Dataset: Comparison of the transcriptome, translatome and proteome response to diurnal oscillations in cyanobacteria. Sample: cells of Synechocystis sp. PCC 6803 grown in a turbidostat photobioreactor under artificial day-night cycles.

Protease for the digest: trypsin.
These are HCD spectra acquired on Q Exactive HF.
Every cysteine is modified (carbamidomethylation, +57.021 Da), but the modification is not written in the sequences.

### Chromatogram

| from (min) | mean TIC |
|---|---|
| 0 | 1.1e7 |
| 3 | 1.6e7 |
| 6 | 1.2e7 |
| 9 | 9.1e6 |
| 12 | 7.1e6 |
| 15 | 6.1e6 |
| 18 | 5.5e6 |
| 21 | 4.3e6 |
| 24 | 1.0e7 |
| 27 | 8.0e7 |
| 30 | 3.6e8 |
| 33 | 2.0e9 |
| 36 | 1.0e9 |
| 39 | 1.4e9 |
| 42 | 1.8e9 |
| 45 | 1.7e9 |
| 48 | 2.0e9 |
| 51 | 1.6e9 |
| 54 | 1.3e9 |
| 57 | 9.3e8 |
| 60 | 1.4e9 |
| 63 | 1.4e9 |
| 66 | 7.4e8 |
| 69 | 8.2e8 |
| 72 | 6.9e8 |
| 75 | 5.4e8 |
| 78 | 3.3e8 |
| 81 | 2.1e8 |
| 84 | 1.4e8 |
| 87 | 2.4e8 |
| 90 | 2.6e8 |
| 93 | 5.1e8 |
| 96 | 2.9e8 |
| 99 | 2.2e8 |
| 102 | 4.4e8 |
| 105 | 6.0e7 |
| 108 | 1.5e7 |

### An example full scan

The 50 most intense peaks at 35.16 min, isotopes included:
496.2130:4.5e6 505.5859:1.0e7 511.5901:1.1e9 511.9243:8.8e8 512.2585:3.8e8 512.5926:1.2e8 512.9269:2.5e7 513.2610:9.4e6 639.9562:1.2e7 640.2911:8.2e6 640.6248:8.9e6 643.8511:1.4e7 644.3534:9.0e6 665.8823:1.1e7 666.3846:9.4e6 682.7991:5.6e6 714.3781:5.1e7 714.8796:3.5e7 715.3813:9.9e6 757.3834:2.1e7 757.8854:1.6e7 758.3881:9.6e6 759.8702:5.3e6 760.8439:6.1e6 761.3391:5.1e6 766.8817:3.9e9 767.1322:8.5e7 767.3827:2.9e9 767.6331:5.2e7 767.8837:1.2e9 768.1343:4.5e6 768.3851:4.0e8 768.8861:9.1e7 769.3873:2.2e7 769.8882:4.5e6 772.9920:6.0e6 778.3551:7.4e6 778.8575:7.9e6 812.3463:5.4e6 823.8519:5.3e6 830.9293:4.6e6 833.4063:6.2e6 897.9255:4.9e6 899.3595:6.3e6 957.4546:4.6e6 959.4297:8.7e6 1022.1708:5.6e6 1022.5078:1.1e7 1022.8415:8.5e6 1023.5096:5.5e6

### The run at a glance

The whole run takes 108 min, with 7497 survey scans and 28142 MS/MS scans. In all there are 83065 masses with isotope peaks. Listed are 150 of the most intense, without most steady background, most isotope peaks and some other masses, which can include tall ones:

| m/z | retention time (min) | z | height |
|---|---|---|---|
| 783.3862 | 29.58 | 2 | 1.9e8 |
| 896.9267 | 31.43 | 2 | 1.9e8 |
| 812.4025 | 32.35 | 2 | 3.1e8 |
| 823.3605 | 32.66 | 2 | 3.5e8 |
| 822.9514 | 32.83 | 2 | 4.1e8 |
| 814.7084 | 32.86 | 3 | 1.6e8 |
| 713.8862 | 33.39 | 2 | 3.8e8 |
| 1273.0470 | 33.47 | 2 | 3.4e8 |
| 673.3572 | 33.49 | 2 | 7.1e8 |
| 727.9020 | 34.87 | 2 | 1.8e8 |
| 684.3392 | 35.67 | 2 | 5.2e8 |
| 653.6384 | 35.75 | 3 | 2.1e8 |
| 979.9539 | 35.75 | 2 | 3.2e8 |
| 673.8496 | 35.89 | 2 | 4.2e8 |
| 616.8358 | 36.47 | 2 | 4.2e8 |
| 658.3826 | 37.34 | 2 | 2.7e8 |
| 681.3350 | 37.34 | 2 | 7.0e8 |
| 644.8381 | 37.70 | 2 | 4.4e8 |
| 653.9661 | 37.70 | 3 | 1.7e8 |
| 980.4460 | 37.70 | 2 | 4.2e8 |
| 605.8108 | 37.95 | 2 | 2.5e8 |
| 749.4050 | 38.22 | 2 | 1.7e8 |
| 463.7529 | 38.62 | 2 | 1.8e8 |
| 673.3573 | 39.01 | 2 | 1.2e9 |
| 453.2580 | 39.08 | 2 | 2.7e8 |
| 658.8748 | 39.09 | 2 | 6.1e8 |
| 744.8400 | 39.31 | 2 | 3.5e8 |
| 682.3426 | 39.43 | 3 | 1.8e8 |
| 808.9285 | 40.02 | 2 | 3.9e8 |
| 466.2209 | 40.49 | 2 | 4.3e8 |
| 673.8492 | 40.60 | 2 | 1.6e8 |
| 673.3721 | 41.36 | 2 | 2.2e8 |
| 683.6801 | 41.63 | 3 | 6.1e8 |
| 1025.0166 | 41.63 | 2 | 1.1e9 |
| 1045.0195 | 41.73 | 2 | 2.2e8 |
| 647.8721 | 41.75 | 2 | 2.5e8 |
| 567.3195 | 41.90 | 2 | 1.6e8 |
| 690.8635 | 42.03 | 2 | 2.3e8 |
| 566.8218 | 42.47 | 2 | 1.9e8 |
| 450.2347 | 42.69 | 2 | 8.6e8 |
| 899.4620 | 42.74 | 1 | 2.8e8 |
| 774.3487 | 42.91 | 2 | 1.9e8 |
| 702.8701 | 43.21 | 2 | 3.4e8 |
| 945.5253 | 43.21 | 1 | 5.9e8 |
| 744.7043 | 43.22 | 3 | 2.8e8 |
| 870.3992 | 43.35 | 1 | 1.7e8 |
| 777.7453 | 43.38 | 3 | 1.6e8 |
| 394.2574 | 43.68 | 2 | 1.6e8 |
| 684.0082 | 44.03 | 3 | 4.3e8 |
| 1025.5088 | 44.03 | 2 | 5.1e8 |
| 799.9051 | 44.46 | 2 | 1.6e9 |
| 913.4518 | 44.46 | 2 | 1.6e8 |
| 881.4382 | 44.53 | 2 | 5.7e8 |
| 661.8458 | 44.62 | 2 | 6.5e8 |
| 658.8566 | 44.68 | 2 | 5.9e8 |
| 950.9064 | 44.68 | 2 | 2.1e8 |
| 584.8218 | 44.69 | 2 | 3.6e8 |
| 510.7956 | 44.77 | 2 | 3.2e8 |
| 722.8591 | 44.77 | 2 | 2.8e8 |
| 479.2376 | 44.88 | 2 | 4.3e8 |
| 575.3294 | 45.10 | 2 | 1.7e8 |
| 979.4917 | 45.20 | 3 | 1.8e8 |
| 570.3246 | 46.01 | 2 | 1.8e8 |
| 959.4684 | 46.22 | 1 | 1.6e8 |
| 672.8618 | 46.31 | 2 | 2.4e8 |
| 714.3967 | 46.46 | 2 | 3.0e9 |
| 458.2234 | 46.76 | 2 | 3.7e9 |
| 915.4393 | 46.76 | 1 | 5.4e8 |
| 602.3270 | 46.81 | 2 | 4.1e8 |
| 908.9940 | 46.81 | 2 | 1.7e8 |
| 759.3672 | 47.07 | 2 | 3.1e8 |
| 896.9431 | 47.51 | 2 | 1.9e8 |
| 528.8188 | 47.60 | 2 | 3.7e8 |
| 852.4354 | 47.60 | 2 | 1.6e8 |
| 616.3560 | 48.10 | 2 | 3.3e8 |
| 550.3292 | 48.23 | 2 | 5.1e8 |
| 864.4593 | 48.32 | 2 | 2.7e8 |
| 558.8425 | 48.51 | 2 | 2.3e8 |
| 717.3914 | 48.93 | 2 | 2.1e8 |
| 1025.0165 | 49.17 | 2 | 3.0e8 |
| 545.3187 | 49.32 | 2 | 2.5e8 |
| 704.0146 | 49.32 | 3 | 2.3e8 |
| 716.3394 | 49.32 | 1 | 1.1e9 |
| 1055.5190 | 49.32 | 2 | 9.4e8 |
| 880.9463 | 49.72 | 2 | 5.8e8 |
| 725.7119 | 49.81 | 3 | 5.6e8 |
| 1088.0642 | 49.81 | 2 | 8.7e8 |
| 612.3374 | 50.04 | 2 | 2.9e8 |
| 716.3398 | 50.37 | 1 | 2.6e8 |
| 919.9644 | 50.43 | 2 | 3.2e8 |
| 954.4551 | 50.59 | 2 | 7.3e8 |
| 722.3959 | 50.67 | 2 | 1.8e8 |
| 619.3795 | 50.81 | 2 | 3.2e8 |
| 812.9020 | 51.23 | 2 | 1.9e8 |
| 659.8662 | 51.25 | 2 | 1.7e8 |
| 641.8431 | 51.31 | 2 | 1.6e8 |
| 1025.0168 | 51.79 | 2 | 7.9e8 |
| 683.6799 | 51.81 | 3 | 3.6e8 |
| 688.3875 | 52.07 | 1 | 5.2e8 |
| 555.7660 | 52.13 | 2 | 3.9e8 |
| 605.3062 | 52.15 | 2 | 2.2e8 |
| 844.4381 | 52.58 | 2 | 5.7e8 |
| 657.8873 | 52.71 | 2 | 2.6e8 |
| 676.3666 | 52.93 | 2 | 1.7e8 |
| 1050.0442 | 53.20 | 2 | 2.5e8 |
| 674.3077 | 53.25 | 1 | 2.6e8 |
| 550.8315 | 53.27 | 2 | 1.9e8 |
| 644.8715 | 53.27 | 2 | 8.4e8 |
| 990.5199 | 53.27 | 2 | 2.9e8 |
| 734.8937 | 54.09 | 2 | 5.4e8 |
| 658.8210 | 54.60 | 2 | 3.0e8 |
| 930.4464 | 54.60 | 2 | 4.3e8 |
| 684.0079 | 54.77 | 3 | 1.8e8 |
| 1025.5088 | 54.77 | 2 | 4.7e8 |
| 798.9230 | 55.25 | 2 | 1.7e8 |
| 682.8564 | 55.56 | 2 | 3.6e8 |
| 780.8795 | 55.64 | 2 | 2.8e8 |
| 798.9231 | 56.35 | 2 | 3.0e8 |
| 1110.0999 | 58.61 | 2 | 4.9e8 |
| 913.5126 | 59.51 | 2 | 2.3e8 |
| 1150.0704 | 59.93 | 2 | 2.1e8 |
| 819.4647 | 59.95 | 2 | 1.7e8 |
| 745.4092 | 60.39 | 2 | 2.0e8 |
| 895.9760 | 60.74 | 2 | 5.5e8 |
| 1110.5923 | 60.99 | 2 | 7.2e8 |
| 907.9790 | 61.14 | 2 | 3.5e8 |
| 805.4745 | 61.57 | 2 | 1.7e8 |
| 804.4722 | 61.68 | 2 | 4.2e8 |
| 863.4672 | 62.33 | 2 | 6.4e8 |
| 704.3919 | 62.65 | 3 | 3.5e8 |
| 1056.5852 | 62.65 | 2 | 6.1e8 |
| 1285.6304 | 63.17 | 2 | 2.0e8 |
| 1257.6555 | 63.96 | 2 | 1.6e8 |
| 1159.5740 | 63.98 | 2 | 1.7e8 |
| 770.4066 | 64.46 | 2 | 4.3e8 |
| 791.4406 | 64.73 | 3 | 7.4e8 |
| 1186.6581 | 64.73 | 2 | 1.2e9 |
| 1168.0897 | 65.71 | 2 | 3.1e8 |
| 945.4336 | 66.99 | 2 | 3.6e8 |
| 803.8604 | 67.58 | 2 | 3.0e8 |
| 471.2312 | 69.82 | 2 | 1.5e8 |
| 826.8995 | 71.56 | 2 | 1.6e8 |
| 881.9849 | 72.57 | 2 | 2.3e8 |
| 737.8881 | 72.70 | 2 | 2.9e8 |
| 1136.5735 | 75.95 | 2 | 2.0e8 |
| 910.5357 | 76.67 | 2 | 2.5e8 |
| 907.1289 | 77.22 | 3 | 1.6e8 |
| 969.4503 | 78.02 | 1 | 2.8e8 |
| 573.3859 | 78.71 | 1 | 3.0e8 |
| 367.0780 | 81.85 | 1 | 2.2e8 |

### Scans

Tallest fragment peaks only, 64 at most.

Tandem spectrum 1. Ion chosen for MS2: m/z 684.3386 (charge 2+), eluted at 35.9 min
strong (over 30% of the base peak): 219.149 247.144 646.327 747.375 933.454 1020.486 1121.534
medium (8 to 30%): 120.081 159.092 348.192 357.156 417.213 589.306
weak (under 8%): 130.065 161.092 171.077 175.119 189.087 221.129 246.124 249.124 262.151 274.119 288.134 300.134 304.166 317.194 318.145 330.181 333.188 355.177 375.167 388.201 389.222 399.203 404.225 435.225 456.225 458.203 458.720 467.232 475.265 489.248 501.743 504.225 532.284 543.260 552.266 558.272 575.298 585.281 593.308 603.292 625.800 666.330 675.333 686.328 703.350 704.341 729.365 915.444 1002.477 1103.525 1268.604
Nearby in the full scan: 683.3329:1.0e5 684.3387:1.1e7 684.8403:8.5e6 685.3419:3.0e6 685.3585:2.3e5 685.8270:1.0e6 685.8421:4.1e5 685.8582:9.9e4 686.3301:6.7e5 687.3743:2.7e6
Candidate sequences:
1. VFTSWTGGGAAASR [almost certain, 99%]
Fragment ions:
| m/z | ion |
|---|---|
| 120.081 | immonium F |
| 159.092 | immonium W |
| 161.092 | internal TS-28 |
| 171.077 | internal TS-18 |
| 175.119 | y1 |
| 189.087 | internal TS |
| 219.149 | a2 |
| 221.129 | internal FT-28 |
| 246.124 | internal SW-28 |
| 247.144 | b2 |
| 249.124 | internal FT |
| 262.151 | y2 |
| 274.119 | internal SW |
| 288.134 | internal WT |
| 330.181 | b3-18 |
| 333.188 | y3 |
| 348.192 | b3 |
| 357.156 | internal TSW-18 |
| 375.167 | internal TSW |
| 404.225 | y4 |
| 417.213 | b4-18 |
| 435.225 | b4 |
| 458.720 | y10-17^2 |
| 467.232 | y10^2 |
| 475.265 | y5 |
| 501.743 | y11-18^2 |
| 532.284 | y6 |
| 552.266 | y12-18^2 |
| 589.306 | y7 |
| 603.292 | b5-18 |
| 625.800 | y13-18^2 |
| 646.327 | y8 |
| 675.333 | precursor-18^2 |
| 704.341 | b6-18 |
| 729.365 | y9-18 |
| 747.375 | y9 |
| 915.444 | y10-18 |
| 933.454 | y10 |
| 1002.477 | y11-18 |
| 1020.486 | y11 |
| 1103.525 | y12-18 |
| 1121.534 | y12 |
| 1268.604 | y13 |

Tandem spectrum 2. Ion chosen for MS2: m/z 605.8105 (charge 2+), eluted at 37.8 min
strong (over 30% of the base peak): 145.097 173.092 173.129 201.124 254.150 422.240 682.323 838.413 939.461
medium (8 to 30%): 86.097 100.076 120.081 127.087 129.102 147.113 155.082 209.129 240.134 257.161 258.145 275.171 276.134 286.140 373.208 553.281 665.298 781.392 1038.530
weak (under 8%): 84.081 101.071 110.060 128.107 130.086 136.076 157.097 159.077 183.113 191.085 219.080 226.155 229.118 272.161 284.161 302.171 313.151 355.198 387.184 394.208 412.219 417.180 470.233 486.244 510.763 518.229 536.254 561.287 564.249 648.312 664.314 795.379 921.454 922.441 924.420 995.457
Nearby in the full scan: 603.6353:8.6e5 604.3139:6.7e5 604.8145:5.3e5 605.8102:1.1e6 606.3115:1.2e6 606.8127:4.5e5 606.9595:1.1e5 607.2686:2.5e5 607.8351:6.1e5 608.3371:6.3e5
Candidate sequences:
1. ATVTGVEMFQK [almost certain, 99%]
Fragment ions:
| m/z | ion |
|---|---|
| 84.081 | immonium K-17 |
| 101.071 | immonium Q |
| 120.081 | immonium F |
| 129.102 | y1-18 |
| 130.086 | y1-17 |
| 145.097 | a2 |
| 147.113 | y1 |
| 155.082 | b2-18 |
| 157.097 | internal GV |
| 159.077 | internal TG |
| 173.092 | b2 |
| 173.129 | internal TV-28 |
| 183.113 | internal TV-18 |
| 201.124 | internal TV |
| 229.118 | internal VE |
| 254.150 | b3-18 |
| 257.161 | y2-18 |
| 258.145 | y2-17 |
| 272.161 | b3 |
| 275.171 | y2 |
| 276.134 | internal FQ |
| 284.161 | internal TVT-18 |
| 286.140 | internal GVE |
| 302.171 | internal TVT |
| 355.198 | b4-18 |
| 373.208 | b4 |
| 412.219 | b5-18 |
| 417.180 | internal GVEM |
| 422.240 | y3 |
| 470.233 | y8^2 |
| 510.763 | y9-18^2 |
| 536.254 | y4-17 |
| 553.281 | y4 |
| 561.287 | y10-18^2 |
| 664.314 | y5-18 |
| 665.298 | y5-17 |
| 682.323 | y5 |
| 781.392 | y6 |
| 838.413 | y7 |
| 921.454 | y8-18 |
| 922.441 | y8-17 |
| 939.461 | y8 |
| 1038.530 | y9 |

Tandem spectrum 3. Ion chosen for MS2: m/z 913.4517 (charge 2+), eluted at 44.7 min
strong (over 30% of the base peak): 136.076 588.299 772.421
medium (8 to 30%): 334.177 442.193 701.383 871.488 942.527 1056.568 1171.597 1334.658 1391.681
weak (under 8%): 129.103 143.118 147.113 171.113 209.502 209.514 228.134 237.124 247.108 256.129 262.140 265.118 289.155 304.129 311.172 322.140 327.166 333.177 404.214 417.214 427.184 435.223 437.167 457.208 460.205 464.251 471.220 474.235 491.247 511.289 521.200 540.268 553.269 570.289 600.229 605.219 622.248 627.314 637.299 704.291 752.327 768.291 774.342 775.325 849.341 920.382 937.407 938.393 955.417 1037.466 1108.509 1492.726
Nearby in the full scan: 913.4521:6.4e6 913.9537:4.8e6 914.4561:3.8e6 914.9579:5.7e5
Candidate sequences:
1. GLYTGYDNAVALPSAADK [almost certain, 99%]
Fragment ions:
| m/z | ion |
|---|---|
| 129.103 | y1-18 |
| 136.076 | immonium Y |
| 143.118 | a2 |
| 147.113 | y1 |
| 171.113 | b2 |
| 237.124 | internal YT-28 |
| 247.108 | internal YT-18 |
| 256.129 | internal PSA |
| 262.140 | y2 |
| 265.118 | internal YT |
| 304.129 | internal YTG-18 |
| 322.140 | internal YTG |
| 327.166 | internal PSAA |
| 333.177 | y3 |
| 334.177 | b3 |
| 404.214 | y4 |
| 417.214 | b4-18 |
| 435.223 | b4 |
| 437.167 | internal TGYD |
| 442.193 | internal PSAAD |
| 474.235 | b5-18 |
| 491.247 | y5 |
| 570.289 | y6-18 |
| 588.299 | y6 |
| 637.299 | b6-18 |
| 701.383 | y7 |
| 752.327 | b7-18 |
| 772.421 | y8 |
| 871.488 | y9 |
| 937.407 | b9-18 |
| 938.393 | b9-17 |
| 942.527 | y10 |
| 955.417 | b9 |
| 1037.466 | b10-17 |
| 1056.568 | y11 |
| 1171.597 | y12 |
| 1334.658 | y13 |
| 1391.681 | y14 |
| 1492.726 | y15 |

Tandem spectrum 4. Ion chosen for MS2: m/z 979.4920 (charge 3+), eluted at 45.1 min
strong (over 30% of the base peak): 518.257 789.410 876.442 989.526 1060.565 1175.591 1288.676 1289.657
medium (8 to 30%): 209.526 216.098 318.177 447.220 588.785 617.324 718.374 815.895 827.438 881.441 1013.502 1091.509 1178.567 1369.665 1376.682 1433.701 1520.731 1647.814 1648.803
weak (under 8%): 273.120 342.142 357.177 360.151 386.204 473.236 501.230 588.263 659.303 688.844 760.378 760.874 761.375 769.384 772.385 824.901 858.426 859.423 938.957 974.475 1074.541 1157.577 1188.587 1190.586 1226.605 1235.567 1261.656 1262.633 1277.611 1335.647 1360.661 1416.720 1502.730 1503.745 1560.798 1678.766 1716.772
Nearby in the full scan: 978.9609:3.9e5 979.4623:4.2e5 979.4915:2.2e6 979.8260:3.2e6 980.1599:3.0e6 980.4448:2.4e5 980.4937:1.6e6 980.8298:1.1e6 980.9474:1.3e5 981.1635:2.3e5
Candidate sequences:
1. VVSQADARGEYLSGSQLDALSATVAEGNK [almost certain, 99%]
Fragment ions:
| m/z | ion |
|---|---|
| 216.098 | internal SQ |
| 273.120 | internal GSQ |
| 318.177 | y3 |
| 357.177 | internal QLD |
| 360.151 | internal SGSQ |
| 386.204 | y8-18^2 |
| 447.220 | y4 |
| 501.230 | y5-17 |
| 518.257 | y5 |
| 588.785 | b11^2 |
| 617.324 | y6 |
| 688.844 | b13^2 |
| 718.374 | y7 |
| 760.874 | b15^2 |
| 761.375 | b15^2 M+1 |
| 772.385 | y8-17 |
| 789.410 | y8 |
| 815.895 | b16-18^2 |
| 824.901 | b16^2 |
| 827.438 | b8 |
| 858.426 | y9-18 |
| 859.423 | y9-17 |
| 876.442 | y9 |
| 881.441 | b17^2 |
| 938.957 | b18^2 |
| 974.475 | b19^2 |
| 989.526 | y10 |
| 1013.502 | b10 |
| 1060.565 | y11 |
| 1074.541 | b21^2 |
| 1157.577 | y12-18 |
| 1175.591 | y12 |
| 1226.605 | y24^2 |
| 1261.656 | a12 |
| 1288.676 | y13 |
| 1289.657 | b12 |
| 1360.661 | y27-18^2 |
| 1369.665 | y27^2 |
| 1376.682 | b13 |
| 1433.701 | b14 |
| 1502.730 | b15-18 |
| 1503.745 | b15-18 M+1 |
| 1520.731 | b15 |
| 1560.798 | y16 |
| 1647.814 | y17 |
| 1648.803 | b16 |

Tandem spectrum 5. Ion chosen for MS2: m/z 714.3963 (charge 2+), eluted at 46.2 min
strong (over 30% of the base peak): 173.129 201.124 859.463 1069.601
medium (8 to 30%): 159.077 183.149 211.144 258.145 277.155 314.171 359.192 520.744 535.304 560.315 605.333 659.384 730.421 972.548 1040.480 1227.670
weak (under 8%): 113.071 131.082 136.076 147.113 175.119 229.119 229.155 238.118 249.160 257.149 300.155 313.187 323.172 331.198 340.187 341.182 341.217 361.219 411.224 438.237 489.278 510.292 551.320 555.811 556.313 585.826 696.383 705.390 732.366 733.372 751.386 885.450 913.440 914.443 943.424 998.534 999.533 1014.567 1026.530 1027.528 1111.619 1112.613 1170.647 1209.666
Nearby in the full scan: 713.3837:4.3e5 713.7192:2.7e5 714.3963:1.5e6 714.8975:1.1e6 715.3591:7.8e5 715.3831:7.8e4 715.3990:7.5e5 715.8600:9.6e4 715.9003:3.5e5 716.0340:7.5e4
Candidate sequences:
1. SLGTPIEAVAQSVR [almost certain, 99%]
Fragment ions:
| m/z | ion |
|---|---|
| 131.082 | internal GT-28 |
| 159.077 | internal GT |
| 173.129 | a2 |
| 175.119 | y1 |
| 183.149 | internal PI-28 |
| 201.124 | b2 |
| 211.144 | internal PI |
| 258.145 | b3 |
| 300.155 | internal EAV |
| 314.171 | internal IEA |
| 331.198 | a4 |
| 340.187 | internal PIE |
| 341.182 | b4-18 |
| 359.192 | b4 |
| 361.219 | y3 |
| 411.224 | internal PIEA |
| 438.237 | b5-18 |
| 489.278 | y4 |
| 510.292 | internal PIEAV |
| 535.304 | y10^2 |
| 551.320 | b6-18 |
| 560.315 | y5 |
| 585.826 | y11^2 |
| 605.333 | y12-18^2 |
| 659.384 | y6 |
| 705.390 | precursor-18^2 |
| 730.421 | y7 |
| 859.463 | y8 |
| 972.548 | y9 |
| 1069.601 | y10 |
| 1170.647 | y11 |
| 1209.666 | y12-18 |
| 1227.670 | y12 |

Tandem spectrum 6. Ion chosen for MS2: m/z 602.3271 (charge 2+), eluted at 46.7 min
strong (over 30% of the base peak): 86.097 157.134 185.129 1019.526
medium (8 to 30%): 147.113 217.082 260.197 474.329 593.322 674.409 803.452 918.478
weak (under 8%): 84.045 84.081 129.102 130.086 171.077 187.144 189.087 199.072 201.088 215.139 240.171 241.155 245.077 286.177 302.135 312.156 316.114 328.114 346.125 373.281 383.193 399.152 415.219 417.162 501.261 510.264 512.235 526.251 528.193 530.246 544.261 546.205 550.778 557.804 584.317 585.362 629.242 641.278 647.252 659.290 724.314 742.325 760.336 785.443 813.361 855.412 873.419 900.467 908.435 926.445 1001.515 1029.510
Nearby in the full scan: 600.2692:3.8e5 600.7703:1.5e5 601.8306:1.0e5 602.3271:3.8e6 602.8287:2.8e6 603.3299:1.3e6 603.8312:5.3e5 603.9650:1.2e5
Candidate sequences:
1. ALTDEAETLLK [almost certain, 99%]
Fragment ions:
| m/z | ion |
|---|---|
| 84.045 | immonium E-18 |
| 84.081 | immonium K-17 |
| 86.097 | immonium L/I |
| 129.102 | y1-18 |
| 130.086 | y1-17 |
| 147.113 | y1 |
| 157.134 | a2 |
| 185.129 | b2 |
| 187.144 | internal LT-28 |
| 189.087 | internal TD-28 |
| 199.072 | internal TD-18 |
| 201.088 | internal EA |
| 215.139 | internal LT |
| 217.082 | internal TD |
| 245.077 | internal DE |
| 260.197 | y2 |
| 286.177 | b3 |
| 302.135 | internal AET |
| 316.114 | internal DEA |
| 328.114 | internal TDE-18 |
| 346.125 | internal TDE |
| 373.281 | y3 |
| 383.193 | b4-18 |
| 415.219 | internal AETL |
| 417.162 | internal TDEA |
| 474.329 | y4 |
| 501.261 | y9-18^2 |
| 510.264 | y9^2 |
| 512.235 | b5-18 |
| 530.246 | b5 |
| 557.804 | y10-18^2 |
| 585.362 | y5-18 |
| 593.322 | precursor-18^2 |
| 674.409 | y6 |
| 785.443 | y7-18 |
| 803.452 | y7 |
| 813.361 | b8-18 |
| 900.467 | y8-18 |
| 918.478 | y8 |
| 926.445 | b9-18 |
| 1001.515 | y9-18 |
| 1019.526 | y9 |

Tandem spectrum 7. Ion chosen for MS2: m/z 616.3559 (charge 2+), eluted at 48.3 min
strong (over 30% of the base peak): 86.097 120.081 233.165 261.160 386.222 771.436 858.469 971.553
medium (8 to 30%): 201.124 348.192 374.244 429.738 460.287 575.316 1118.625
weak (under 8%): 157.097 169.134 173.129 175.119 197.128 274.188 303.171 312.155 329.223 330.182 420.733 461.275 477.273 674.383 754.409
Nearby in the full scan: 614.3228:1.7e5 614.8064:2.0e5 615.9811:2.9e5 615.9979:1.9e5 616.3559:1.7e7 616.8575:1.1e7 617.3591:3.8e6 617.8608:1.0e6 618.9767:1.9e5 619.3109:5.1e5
Candidate sequences:
1. IFISPVDSVVR [almost certain, 99%]
Fragment ions:
| m/z | ion |
|---|---|
| 86.097 | immonium L/I |
| 120.081 | immonium F |
| 169.134 | internal PV-28 |
| 173.129 | internal IS-28 |
| 175.119 | y1 |
| 197.128 | internal PV |
| 201.124 | internal IS |
| 233.165 | a2 |
| 261.160 | b2 |
| 274.188 | y2 |
| 312.155 | internal PVD |
| 330.182 | internal FIS-18 |
| 348.192 | internal FIS |
| 374.244 | b3 |
| 386.222 | y7^2 |
| 420.733 | y8-18^2 |
| 429.738 | y8^2 |
| 460.287 | y4 |
| 461.275 | b4 |
| 477.273 | y9-18^2 |
| 575.316 | y5 |
| 674.383 | y6 |
| 754.409 | b7-18 |
| 771.436 | y7 |
| 858.469 | y8 |
| 971.553 | y9 |
| 1118.625 | y10 |

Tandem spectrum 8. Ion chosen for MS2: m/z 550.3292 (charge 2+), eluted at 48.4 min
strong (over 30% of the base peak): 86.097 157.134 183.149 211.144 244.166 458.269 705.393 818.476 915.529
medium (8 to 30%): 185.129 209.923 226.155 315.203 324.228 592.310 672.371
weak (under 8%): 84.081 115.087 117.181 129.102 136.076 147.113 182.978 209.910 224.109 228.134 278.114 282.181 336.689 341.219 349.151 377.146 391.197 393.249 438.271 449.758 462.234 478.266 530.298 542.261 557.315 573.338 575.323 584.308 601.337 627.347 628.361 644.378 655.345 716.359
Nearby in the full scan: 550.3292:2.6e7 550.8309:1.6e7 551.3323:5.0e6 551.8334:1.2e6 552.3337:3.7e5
Candidate sequences:
1. ALPLLNYAPK [almost certain, 99%]
Fragment ions:
| m/z | ion |
|---|---|
| 84.081 | immonium K-17 |
| 86.097 | immonium L/I |
| 129.102 | y1-18 |
| 136.076 | immonium Y |
| 147.113 | y1 |
| 157.134 | a2 |
| 183.149 | internal LP-28 |
| 185.129 | b2 |
| 211.144 | internal LP |
| 226.155 | y2-18 |
| 228.134 | internal LN |
| 244.166 | y2 |
| 278.114 | internal NY |
| 282.181 | b3 |
| 315.203 | y3 |
| 324.228 | internal LPL |
| 341.219 | internal LLN |
| 349.151 | internal NYA |
| 391.197 | internal LNY |
| 438.271 | internal PLLN |
| 449.758 | y8-17^2 |
| 458.269 | y8^2 |
| 462.234 | internal LNYA |
| 478.266 | y4 |
| 592.310 | y5 |
| 601.337 | internal PLLNY |
| 672.371 | internal PLLNYA |
| 705.393 | y6 |
| 818.476 | y7 |
| 915.529 | y8 |

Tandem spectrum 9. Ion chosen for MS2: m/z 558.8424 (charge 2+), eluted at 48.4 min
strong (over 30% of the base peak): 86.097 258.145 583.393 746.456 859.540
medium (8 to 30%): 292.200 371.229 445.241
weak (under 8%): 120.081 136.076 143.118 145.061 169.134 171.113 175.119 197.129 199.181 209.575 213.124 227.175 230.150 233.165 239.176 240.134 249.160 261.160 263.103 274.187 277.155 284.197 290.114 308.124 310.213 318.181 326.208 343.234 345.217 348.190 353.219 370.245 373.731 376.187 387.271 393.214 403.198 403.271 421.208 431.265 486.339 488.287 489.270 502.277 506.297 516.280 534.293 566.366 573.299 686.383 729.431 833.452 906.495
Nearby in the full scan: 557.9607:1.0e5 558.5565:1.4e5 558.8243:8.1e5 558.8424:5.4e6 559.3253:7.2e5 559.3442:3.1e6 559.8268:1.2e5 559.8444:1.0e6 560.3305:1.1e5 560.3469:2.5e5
Candidate sequences:
1. SGILYPVIVR [almost certain, 99%]
Fragment ions:
| m/z | ion |
|---|---|
| 86.097 | immonium L/I |
| 136.076 | immonium Y |
| 145.061 | b2 |
| 169.134 | internal PV-28 |
| 175.119 | y1 |
| 197.129 | internal PV |
| 199.181 | internal IL-28 |
| 227.175 | internal IL |
| 230.150 | a3 |
| 240.134 | b3-18 |
| 249.160 | internal LY-28 |
| 258.145 | b3 |
| 274.187 | y2 |
| 277.155 | internal LY |
| 292.200 | y5^2 |
| 310.213 | internal PVI |
| 343.234 | a4 |
| 353.219 | b4-18 |
| 370.245 | y3-17 |
| 371.229 | b4 |
| 373.731 | y6^2 |
| 387.271 | y3 |
| 486.339 | y4 |
| 506.297 | a5 |
| 516.280 | b5-18 |
| 534.293 | b5 |
| 566.366 | y5-17 |
| 583.393 | y5 |
| 729.431 | y6-17 |
| 746.456 | y6 |
| 859.540 | y7 |
Probably co-isolated: GLIFLGAPGSGK, 2+, precursor 558.82. Ions: b2 171.113, b3 284.197, y4 348.190, b4 431.265, y5 445.241, y7 573.299, y8 686.383, y9 833.452

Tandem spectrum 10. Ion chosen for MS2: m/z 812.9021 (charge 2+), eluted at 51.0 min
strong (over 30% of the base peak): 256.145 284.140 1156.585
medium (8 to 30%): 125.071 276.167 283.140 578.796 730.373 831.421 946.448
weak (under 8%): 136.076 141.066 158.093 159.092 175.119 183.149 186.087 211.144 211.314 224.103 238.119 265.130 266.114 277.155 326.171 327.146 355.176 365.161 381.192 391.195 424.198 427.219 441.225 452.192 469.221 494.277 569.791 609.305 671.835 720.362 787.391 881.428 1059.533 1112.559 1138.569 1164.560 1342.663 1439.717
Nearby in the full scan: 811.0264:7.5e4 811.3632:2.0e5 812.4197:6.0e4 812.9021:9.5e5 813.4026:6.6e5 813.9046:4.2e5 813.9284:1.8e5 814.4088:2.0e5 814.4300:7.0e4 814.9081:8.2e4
Candidate sequences:
1. NAPWPLDTPIEDTR [almost certain, 99%]
Fragment ions:
| m/z | ion |
|---|---|
| 158.093 | a2 |
| 159.092 | immonium W |
| 175.119 | y1 |
| 183.149 | internal PL-28 |
| 186.087 | b2 |
| 211.144 | internal PL |
| 256.145 | internal PW-28 |
| 265.130 | b3-18 |
| 266.114 | b3-17 |
| 276.167 | y2 |
| 283.140 | b3 |
| 284.140 | internal PW |
| 326.171 | internal PLD |
| 355.176 | internal APW |
| 381.192 | internal PWP |
| 391.195 | y3 |
| 427.219 | internal PLDT |
| 441.225 | a4 |
| 452.192 | b4-17 |
| 469.221 | b4 |
| 494.277 | internal PWPL |
| 569.791 | y10-18^2 |
| 578.796 | y10^2 |
| 609.305 | internal PWPLD |
| 671.835 | y11^2 |
| 720.362 | y12^2 |
| 730.373 | y6 |
| 831.421 | y7 |
| 946.448 | y8 |
| 1059.533 | y9 |
| 1138.569 | y10-18 |
| 1156.585 | y10 |
| 1342.663 | y11 |
| 1439.717 | y12 |

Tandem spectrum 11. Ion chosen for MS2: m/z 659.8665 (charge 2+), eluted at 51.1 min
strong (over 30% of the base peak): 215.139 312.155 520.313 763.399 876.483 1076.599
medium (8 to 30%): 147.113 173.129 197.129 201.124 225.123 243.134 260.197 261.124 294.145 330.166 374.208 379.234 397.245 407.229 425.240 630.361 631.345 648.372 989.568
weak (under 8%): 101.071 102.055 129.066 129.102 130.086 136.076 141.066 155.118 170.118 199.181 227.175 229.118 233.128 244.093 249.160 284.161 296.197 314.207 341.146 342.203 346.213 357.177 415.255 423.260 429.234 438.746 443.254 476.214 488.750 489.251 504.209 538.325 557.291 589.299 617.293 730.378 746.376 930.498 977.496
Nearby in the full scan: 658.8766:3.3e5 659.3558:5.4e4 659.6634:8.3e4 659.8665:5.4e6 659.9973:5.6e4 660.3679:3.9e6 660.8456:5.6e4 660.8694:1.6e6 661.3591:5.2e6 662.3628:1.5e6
Candidate sequences:
1. ELSLLDQPYIK [almost certain, 99%]
Fragment ions:
| m/z | ion |
|---|---|
| 101.071 | immonium Q |
| 102.055 | a1 |
| 129.102 | y1-18 |
| 130.086 | y1-17 |
| 136.076 | immonium Y |
| 147.113 | y1 |
| 173.129 | internal LS-28 |
| 199.181 | internal LL-28 |
| 201.124 | internal LS |
| 215.139 | a2 |
| 225.123 | b2-18 |
| 227.175 | internal LL |
| 229.118 | internal LD |
| 233.128 | internal PY-28 |
| 243.134 | b2 |
| 244.093 | internal DQ |
| 260.197 | y2 |
| 261.124 | internal PY |
| 296.197 | internal LSL-18 |
| 312.155 | b3-18 |
| 314.207 | internal LSL |
| 330.166 | b3 |
| 341.146 | internal DQP |
| 342.203 | internal LLD |
| 357.177 | internal LDQ |
| 374.208 | internal PYI |
| 415.255 | a4 |
| 423.260 | y3 |
| 425.240 | b4-18 |
| 429.234 | internal SLLD |
| 438.746 | y7^2 |
| 443.254 | b4 |
| 504.209 | internal DQPY |
| 520.313 | y4 |
| 538.325 | b5-18 |
| 631.345 | y5-17 |
| 648.372 | y5 |
| 746.376 | y6-17 |
| 763.399 | y6 |
| 876.483 | y7 |
| 989.568 | y8 |
| 1076.599 | y9 |

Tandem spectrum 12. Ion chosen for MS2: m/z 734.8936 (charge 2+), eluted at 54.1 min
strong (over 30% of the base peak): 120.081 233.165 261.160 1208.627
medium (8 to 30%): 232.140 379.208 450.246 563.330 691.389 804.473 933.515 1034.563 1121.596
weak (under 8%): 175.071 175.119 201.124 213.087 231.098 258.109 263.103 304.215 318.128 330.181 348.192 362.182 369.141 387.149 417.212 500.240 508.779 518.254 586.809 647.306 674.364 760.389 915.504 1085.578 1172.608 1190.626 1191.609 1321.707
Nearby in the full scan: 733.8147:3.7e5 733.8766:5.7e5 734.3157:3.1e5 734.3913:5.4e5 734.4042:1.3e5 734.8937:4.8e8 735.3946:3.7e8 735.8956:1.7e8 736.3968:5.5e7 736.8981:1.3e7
Candidate sequences:
1. FLSSTELQIAFGR [almost certain, 99%]
Fragment ions:
| m/z | ion |
|---|---|
| 120.081 | immonium F |
| 175.071 | internal SS |
| 175.119 | y1 |
| 201.124 | internal LS |
| 213.087 | internal TE-18 |
| 231.098 | internal TE |
| 232.140 | y2 |
| 233.165 | a2 |
| 261.160 | b2 |
| 318.128 | internal STE |
| 330.181 | b3-18 |
| 348.192 | b3 |
| 362.182 | y3-17 |
| 379.208 | y3 |
| 417.212 | b4-18 |
| 450.246 | y4 |
| 508.779 | y9-18^2 |
| 563.330 | y5 |
| 647.306 | b6-18 |
| 674.364 | y6-17 |
| 691.389 | y6 |
| 760.389 | b7-18 |
| 804.473 | y7 |
| 915.504 | y8-18 |
| 933.515 | y8 |
| 1034.563 | y9 |
| 1121.596 | y10 |
| 1190.626 | y11-18 |
| 1191.609 | y11-17 |
| 1208.627 | y11 |
| 1321.707 | y12 |

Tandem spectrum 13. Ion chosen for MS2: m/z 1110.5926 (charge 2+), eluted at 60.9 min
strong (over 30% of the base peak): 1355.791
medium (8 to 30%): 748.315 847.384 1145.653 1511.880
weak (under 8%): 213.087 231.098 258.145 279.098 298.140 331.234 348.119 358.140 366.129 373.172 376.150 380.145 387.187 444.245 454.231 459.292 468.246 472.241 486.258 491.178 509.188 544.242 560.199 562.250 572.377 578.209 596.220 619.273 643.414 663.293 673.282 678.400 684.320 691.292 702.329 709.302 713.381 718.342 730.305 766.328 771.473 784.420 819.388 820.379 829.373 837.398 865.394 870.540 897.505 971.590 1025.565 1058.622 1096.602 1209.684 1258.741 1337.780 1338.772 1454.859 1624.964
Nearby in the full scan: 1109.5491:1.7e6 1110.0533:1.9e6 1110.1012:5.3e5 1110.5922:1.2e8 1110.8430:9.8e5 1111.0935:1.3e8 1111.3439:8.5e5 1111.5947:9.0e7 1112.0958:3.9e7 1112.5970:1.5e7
Candidate sequences:
1. ETYN[+0.9840]SLGVPISSTVQAIQAIK [almost certain, 99%]
Fragment ions:
| m/z | ion |
|---|---|
| 213.087 | b2-18 |
| 231.098 | b2 |
| 258.145 | internal SLG |
| 279.098 | internal YN[+0.9840] |
| 331.234 | y3 |
| 348.119 | internal YN[+0.9840]S-18 |
| 366.129 | internal YN[+0.9840]S |
| 373.172 | internal N[+0.9840]SLG |
| 376.150 | b3-18 |
| 380.145 | internal TYN[+0.9840] |
| 459.292 | y4 |
| 486.258 | internal PISST |
| 491.178 | b4-18 |
| 509.188 | b4 |
| 572.377 | y5 |
| 578.209 | b5-18 |
| 596.220 | b5 |
| 643.414 | y6 |
| 678.400 | y13^2 |
| 691.292 | b6-18 |
| 709.302 | b6 |
| 748.315 | b7-18 |
| 766.328 | b7 |
| 771.473 | y7 |
| 837.398 | a8 |
| 847.384 | b8-18 |
| 865.394 | b8 |
| 870.540 | y8 |
| 971.590 | y9 |
| 1058.622 | y10 |
| 1145.653 | y11 |
| 1258.741 | y12 |
| 1337.780 | y13-18 |
| 1338.772 | y13-17 |
| 1355.791 | y13 |
| 1454.859 | y14 |
| 1511.880 | y15 |
| 1624.964 | y16 |

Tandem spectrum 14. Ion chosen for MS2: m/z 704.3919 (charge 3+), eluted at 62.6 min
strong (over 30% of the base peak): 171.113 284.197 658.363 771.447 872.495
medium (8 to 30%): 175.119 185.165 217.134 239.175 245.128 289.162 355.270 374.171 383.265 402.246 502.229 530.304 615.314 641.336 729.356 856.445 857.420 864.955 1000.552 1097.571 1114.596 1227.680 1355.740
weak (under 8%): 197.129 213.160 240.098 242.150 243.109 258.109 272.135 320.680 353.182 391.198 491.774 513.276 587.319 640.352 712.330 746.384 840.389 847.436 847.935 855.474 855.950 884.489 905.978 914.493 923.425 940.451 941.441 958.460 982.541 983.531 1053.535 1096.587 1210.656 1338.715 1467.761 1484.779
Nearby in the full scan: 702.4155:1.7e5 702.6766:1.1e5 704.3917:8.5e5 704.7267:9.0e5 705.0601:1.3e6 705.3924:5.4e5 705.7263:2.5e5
Candidate sequences:
1. AVIVPFEQLNQTLQQINR [almost certain, 99%]
Fragment ions:
| m/z | ion |
|---|---|
| 171.113 | b2 |
| 175.119 | y1 |
| 185.165 | internal VI-28 |
| 197.129 | internal VP |
| 213.160 | internal VI |
| 217.134 | internal PF-28 |
| 240.098 | internal EQ-18 |
| 242.150 | internal QL |
| 243.109 | internal NQ |
| 245.128 | internal PF |
| 258.109 | internal EQ |
| 272.135 | y2-17 |
| 284.197 | b3 |
| 289.162 | y2 |
| 355.270 | a4 |
| 374.171 | internal PFE |
| 383.265 | b4 |
| 402.246 | y3 |
| 491.774 | y8-18^2 |
| 502.229 | internal PFEQ |
| 513.276 | y4-17 |
| 530.304 | y4 |
| 615.314 | internal PFEQL |
| 641.336 | y5-17 |
| 658.363 | y5 |
| 729.356 | internal PFEQLN |
| 771.447 | y6 |
| 855.474 | y7-17 |
| 855.950 | y14-18^2 |
| 856.445 | y14-17^2 |
| 864.955 | y14^2 |
| 872.495 | y7 |
| 884.489 | b8 |
| 905.978 | y15-17^2 |
| 914.493 | y15^2 |
| 982.541 | y8-18 |
| 983.531 | y8-17 |
| 1000.552 | y8 |
| 1096.587 | y9-18 |
| 1097.571 | y9-17 |
| 1114.596 | y9 |
| 1210.656 | y10-17 |
| 1227.680 | y10 |
| 1338.715 | y11-17 |
| 1355.740 | y11 |
| 1467.761 | y12-17 |
| 1484.779 | y12 |

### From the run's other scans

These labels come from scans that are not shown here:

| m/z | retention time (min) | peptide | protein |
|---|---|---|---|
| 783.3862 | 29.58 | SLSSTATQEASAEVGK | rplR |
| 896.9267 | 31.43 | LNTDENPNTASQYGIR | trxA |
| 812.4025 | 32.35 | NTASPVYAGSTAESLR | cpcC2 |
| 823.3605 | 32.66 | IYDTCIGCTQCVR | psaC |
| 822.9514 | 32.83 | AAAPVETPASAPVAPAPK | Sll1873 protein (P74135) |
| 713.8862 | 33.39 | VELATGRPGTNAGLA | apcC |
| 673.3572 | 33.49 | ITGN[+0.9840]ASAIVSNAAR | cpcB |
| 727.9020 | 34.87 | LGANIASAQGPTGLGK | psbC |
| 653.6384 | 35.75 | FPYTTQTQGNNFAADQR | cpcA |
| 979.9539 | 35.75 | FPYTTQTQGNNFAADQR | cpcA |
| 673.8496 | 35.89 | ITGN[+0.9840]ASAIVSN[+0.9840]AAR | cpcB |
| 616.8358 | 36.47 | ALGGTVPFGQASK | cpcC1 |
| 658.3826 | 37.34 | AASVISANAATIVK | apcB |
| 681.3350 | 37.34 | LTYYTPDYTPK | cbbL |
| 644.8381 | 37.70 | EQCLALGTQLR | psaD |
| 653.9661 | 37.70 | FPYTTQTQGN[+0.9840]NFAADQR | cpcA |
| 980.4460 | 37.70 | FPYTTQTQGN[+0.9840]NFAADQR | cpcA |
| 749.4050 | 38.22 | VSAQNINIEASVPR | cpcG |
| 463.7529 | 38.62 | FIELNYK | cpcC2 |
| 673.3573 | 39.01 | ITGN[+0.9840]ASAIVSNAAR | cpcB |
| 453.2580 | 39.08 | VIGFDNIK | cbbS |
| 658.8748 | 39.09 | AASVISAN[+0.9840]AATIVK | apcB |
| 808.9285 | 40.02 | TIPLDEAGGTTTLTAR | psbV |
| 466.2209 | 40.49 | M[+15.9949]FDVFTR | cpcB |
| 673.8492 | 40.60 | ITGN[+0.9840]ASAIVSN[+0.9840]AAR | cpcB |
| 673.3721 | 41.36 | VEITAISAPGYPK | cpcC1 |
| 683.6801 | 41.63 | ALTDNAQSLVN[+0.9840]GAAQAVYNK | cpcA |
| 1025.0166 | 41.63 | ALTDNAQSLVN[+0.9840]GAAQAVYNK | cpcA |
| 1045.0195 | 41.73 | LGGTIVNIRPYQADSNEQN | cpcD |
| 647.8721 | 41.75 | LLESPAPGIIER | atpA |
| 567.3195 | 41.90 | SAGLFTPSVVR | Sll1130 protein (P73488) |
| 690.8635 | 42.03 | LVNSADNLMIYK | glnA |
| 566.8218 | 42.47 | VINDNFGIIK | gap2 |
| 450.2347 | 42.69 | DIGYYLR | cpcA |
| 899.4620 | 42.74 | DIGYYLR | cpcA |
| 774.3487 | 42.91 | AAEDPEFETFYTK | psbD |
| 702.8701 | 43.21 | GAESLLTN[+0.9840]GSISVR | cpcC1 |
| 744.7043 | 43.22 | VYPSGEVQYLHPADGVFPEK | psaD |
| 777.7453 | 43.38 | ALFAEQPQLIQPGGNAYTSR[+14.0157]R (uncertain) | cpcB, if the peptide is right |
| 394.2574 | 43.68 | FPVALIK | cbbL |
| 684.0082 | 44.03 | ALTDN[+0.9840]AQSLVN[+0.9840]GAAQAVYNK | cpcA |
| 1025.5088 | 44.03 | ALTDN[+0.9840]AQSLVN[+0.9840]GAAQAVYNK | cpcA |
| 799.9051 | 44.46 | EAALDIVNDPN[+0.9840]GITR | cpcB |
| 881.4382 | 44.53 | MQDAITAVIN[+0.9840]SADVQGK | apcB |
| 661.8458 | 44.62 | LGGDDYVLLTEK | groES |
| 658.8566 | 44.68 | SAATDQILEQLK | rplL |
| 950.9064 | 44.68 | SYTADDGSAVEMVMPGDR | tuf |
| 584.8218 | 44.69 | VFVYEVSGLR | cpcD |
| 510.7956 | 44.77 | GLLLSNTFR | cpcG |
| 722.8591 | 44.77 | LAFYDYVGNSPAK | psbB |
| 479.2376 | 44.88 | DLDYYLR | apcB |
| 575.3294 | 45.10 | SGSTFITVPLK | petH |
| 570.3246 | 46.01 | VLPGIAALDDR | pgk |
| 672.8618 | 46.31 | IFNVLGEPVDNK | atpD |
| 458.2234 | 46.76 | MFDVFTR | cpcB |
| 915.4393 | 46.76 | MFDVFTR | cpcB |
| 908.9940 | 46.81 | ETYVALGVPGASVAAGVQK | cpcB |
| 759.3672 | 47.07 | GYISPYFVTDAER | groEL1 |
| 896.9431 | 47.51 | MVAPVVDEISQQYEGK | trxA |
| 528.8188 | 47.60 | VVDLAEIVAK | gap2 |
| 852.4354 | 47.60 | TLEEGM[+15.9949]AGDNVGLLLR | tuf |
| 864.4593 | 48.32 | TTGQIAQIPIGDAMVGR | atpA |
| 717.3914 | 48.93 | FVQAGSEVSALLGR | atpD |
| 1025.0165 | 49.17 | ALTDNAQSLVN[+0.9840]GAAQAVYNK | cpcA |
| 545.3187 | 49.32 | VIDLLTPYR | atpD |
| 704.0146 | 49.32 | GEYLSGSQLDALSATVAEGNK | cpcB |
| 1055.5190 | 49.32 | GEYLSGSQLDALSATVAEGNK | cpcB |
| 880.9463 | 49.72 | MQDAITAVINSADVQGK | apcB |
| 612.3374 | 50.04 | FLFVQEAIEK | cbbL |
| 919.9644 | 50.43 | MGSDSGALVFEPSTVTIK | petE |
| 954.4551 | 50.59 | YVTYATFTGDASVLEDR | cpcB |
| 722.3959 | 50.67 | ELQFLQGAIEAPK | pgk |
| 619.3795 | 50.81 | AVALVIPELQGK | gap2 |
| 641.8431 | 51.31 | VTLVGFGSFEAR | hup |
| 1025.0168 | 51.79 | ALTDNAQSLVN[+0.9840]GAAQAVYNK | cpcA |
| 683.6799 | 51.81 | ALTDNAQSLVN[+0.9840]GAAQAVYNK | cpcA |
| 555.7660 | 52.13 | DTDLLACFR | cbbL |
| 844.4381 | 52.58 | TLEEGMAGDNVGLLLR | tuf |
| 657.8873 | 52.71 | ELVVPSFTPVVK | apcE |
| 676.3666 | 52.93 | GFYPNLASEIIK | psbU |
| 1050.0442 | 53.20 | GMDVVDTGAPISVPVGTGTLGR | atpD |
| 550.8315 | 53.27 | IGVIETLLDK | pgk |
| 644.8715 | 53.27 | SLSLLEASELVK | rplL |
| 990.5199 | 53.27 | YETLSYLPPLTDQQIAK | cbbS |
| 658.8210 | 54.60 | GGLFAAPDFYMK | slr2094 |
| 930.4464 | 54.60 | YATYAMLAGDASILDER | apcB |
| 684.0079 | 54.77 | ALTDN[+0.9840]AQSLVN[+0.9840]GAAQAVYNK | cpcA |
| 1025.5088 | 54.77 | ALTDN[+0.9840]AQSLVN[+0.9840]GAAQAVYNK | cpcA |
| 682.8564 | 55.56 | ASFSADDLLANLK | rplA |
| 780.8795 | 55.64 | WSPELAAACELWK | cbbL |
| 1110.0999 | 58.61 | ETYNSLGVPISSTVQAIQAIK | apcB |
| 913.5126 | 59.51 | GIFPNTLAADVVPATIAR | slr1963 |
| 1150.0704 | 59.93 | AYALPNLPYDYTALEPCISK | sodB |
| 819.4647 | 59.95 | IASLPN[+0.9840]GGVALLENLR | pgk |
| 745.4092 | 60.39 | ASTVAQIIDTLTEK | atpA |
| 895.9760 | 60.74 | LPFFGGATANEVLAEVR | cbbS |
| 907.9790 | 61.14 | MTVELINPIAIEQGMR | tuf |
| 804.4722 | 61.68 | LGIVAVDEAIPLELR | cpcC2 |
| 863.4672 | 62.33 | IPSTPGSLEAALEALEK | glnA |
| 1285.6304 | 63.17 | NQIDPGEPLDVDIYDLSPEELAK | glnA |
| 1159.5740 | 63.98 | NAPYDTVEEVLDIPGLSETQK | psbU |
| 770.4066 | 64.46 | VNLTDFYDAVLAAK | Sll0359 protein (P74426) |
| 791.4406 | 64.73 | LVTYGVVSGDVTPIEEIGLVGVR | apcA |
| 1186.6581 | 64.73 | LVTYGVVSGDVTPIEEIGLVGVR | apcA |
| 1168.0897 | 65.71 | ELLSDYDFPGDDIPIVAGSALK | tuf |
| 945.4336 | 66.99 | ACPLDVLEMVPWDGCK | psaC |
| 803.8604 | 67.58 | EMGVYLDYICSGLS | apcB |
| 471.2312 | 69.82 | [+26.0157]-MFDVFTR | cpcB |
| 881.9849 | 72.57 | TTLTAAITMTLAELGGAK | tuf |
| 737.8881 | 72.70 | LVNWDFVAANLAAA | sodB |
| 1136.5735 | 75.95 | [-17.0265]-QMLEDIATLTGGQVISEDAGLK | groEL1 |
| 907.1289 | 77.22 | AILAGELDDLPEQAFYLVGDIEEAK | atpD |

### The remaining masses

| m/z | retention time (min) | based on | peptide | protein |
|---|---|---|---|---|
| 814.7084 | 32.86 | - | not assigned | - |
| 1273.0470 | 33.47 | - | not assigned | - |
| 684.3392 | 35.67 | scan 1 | VFTSWTGGGAAASR | Protease 1 (P15636) of Achromobacter lyticus, a contaminant |
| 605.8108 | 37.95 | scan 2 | ATVTGVEMFQK | tuf |
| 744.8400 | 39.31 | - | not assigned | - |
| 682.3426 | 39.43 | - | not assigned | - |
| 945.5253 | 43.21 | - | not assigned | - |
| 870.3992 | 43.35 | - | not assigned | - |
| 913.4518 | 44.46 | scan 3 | GLYTGYDNAVALPSAADK | psbO |
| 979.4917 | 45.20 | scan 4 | VVSQADARGEYLSGSQLDALSATVAEGNK | cpcB |
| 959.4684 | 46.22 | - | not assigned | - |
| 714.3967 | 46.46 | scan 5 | SLGTPIEAVAQSVR | apcA |
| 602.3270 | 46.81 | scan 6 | ALTDEAETLLK | atpA |
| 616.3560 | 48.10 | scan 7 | IFISPVDSVVR | glnB |
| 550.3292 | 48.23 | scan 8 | ALPLLNYAPK | cpcG |
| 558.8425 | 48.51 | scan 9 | SGILYPVIVR | psaE |
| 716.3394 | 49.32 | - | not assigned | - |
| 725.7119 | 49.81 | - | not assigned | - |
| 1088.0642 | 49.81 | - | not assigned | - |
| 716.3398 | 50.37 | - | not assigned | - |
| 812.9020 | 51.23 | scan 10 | NAPWPLDTPIEDTR | Sll1130 protein (P73488) |
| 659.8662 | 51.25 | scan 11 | ELSLLDQPYIK | tsf |
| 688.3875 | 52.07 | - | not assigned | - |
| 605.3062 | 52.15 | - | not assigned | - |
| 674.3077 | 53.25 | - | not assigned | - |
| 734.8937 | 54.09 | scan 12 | FLSSTELQIAFGR | cpcA |
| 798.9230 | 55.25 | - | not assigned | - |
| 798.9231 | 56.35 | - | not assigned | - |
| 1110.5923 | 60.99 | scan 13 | ETYN[+0.9840]SLGVPISSTVQAIQAIK | apcB |
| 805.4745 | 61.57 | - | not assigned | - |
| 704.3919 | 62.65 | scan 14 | AVIVPFEQLNQTLQQINR | cpcC1 |
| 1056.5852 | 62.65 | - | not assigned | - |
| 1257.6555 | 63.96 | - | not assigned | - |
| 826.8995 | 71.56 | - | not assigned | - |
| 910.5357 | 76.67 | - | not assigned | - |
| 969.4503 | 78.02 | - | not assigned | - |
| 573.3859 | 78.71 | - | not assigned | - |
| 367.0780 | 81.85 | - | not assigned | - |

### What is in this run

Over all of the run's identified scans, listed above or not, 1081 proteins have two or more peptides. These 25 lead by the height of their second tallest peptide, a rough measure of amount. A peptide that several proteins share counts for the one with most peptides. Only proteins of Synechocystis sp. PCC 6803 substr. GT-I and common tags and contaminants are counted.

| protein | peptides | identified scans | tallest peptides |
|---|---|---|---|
| C-phycocyanin beta subunit (cpcB, Q54714) | 45 | 532 | 3.7e9 1.6e9 1.2e9 |
| Allophycocyanin alpha chain (apcA, Q01951) | 34 | 411 | 3.0e9 1.2e9 1.3e8 |
| C-phycocyanin alpha subunit (cpcA, Q54715) | 33 | 518 | 3.9e9 1.1e9 9.6e8 |
| Allophycocyanin beta chain (apcB, Q01952) | 22 | 235 | 7.2e8 6.1e8 5.8e8 |
| Large ribosomal subunit protein bL12 (rplL, P23349) | 6 | 34 | 8.4e8 5.9e8 1.4e7 |
| Phycobilisome 32.1 kDa linker polypeptide, phycocyanin-associated, rod 1 (cpcC1, P73203) | 17 | 90 | 5.5e8 4.2e8 3.4e8 |
| Ribulose bisphosphate carboxylase large chain (cbbL, P54205) | 21 | 85 | 7.0e8 3.9e8 2.9e8 |
| Elongation factor Tu (tuf, P74227) | 21 | 193 | 5.7e8 3.5e8 3.1e8 |
| Photosystem I iron-sulfur center (psaC, P32422) | 7 | 40 | 3.6e8 3.5e8 1.3e7 |
| Phycobilisome rod-core linker polypeptide CpcG (cpcG, P73093) | 30 | 90 | 5.1e8 3.2e8 1.7e8 |
| Glyceraldehyde-3-phosphate dehydrogenase 2 (gap2, P80505) | 13 | 61 | 3.7e8 3.2e8 1.9e8 |
| Phycobilisome 32.1 kDa linker polypeptide, phycocyanin-associated, rod 2 (cpcC2, P73204) | 17 | 82 | 4.2e8 3.1e8 1.8e8 |
| Ribulose bisphosphate carboxylase small subunit (cbbS, P54206) | 7 | 36 | 5.5e8 2.9e8 2.7e8 |
| Photosystem I reaction center subunit II (psaD, P19569) | 6 | 19 | 4.4e8 2.8e8 1.5e7 |
| ATP synthase subunit alpha (atpA, P27179) | 20 | 82 | 4.1e8 2.7e8 2.5e8 |
| ATP synthase subunit beta (atpD, P26527) | 34 | 159 | 2.5e8 2.5e8 2.4e8 |
| Chaperonin GroEL 1 (groEL1, Q05972) | 34 | 154 | 3.1e8 2.3e8 2.0e8 |
| Glutamine synthetase (glnA, P77961) | 21 | 75 | 6.4e8 2.3e8 2.0e8 |
| Phycobilisome 8.9 kDa linker polypeptide, phycocyanin-associated, rod (cpcD, P73202) | 8 | 60 | 3.6e8 2.2e8 1.5e8 |
| Superoxide dismutase [Fe] (sodB, P77968) | 11 | 62 | 2.9e8 2.1e8 1.2e8 |
| Thioredoxin (trxA, P52231) | 6 | 48 | 1.9e8 1.9e8 1.4e8 |
| Phosphoglycerate kinase (pgk, P74421) | 14 | 50 | 1.9e8 1.8e8 1.8e8 |
| Photosystem II extrinsic protein U (psbU, Q55332) | 8 | 38 | 1.7e8 1.7e8 4.4e7 |
| Sll1130 protein (sll1130, P73488) | 6 | 16 | 1.9e8 1.6e8 1.0e8 |
| Phycobiliprotein ApcE (apcE, Q55544) | 41 | 133 | 2.6e8 1.4e8 1.3e8 |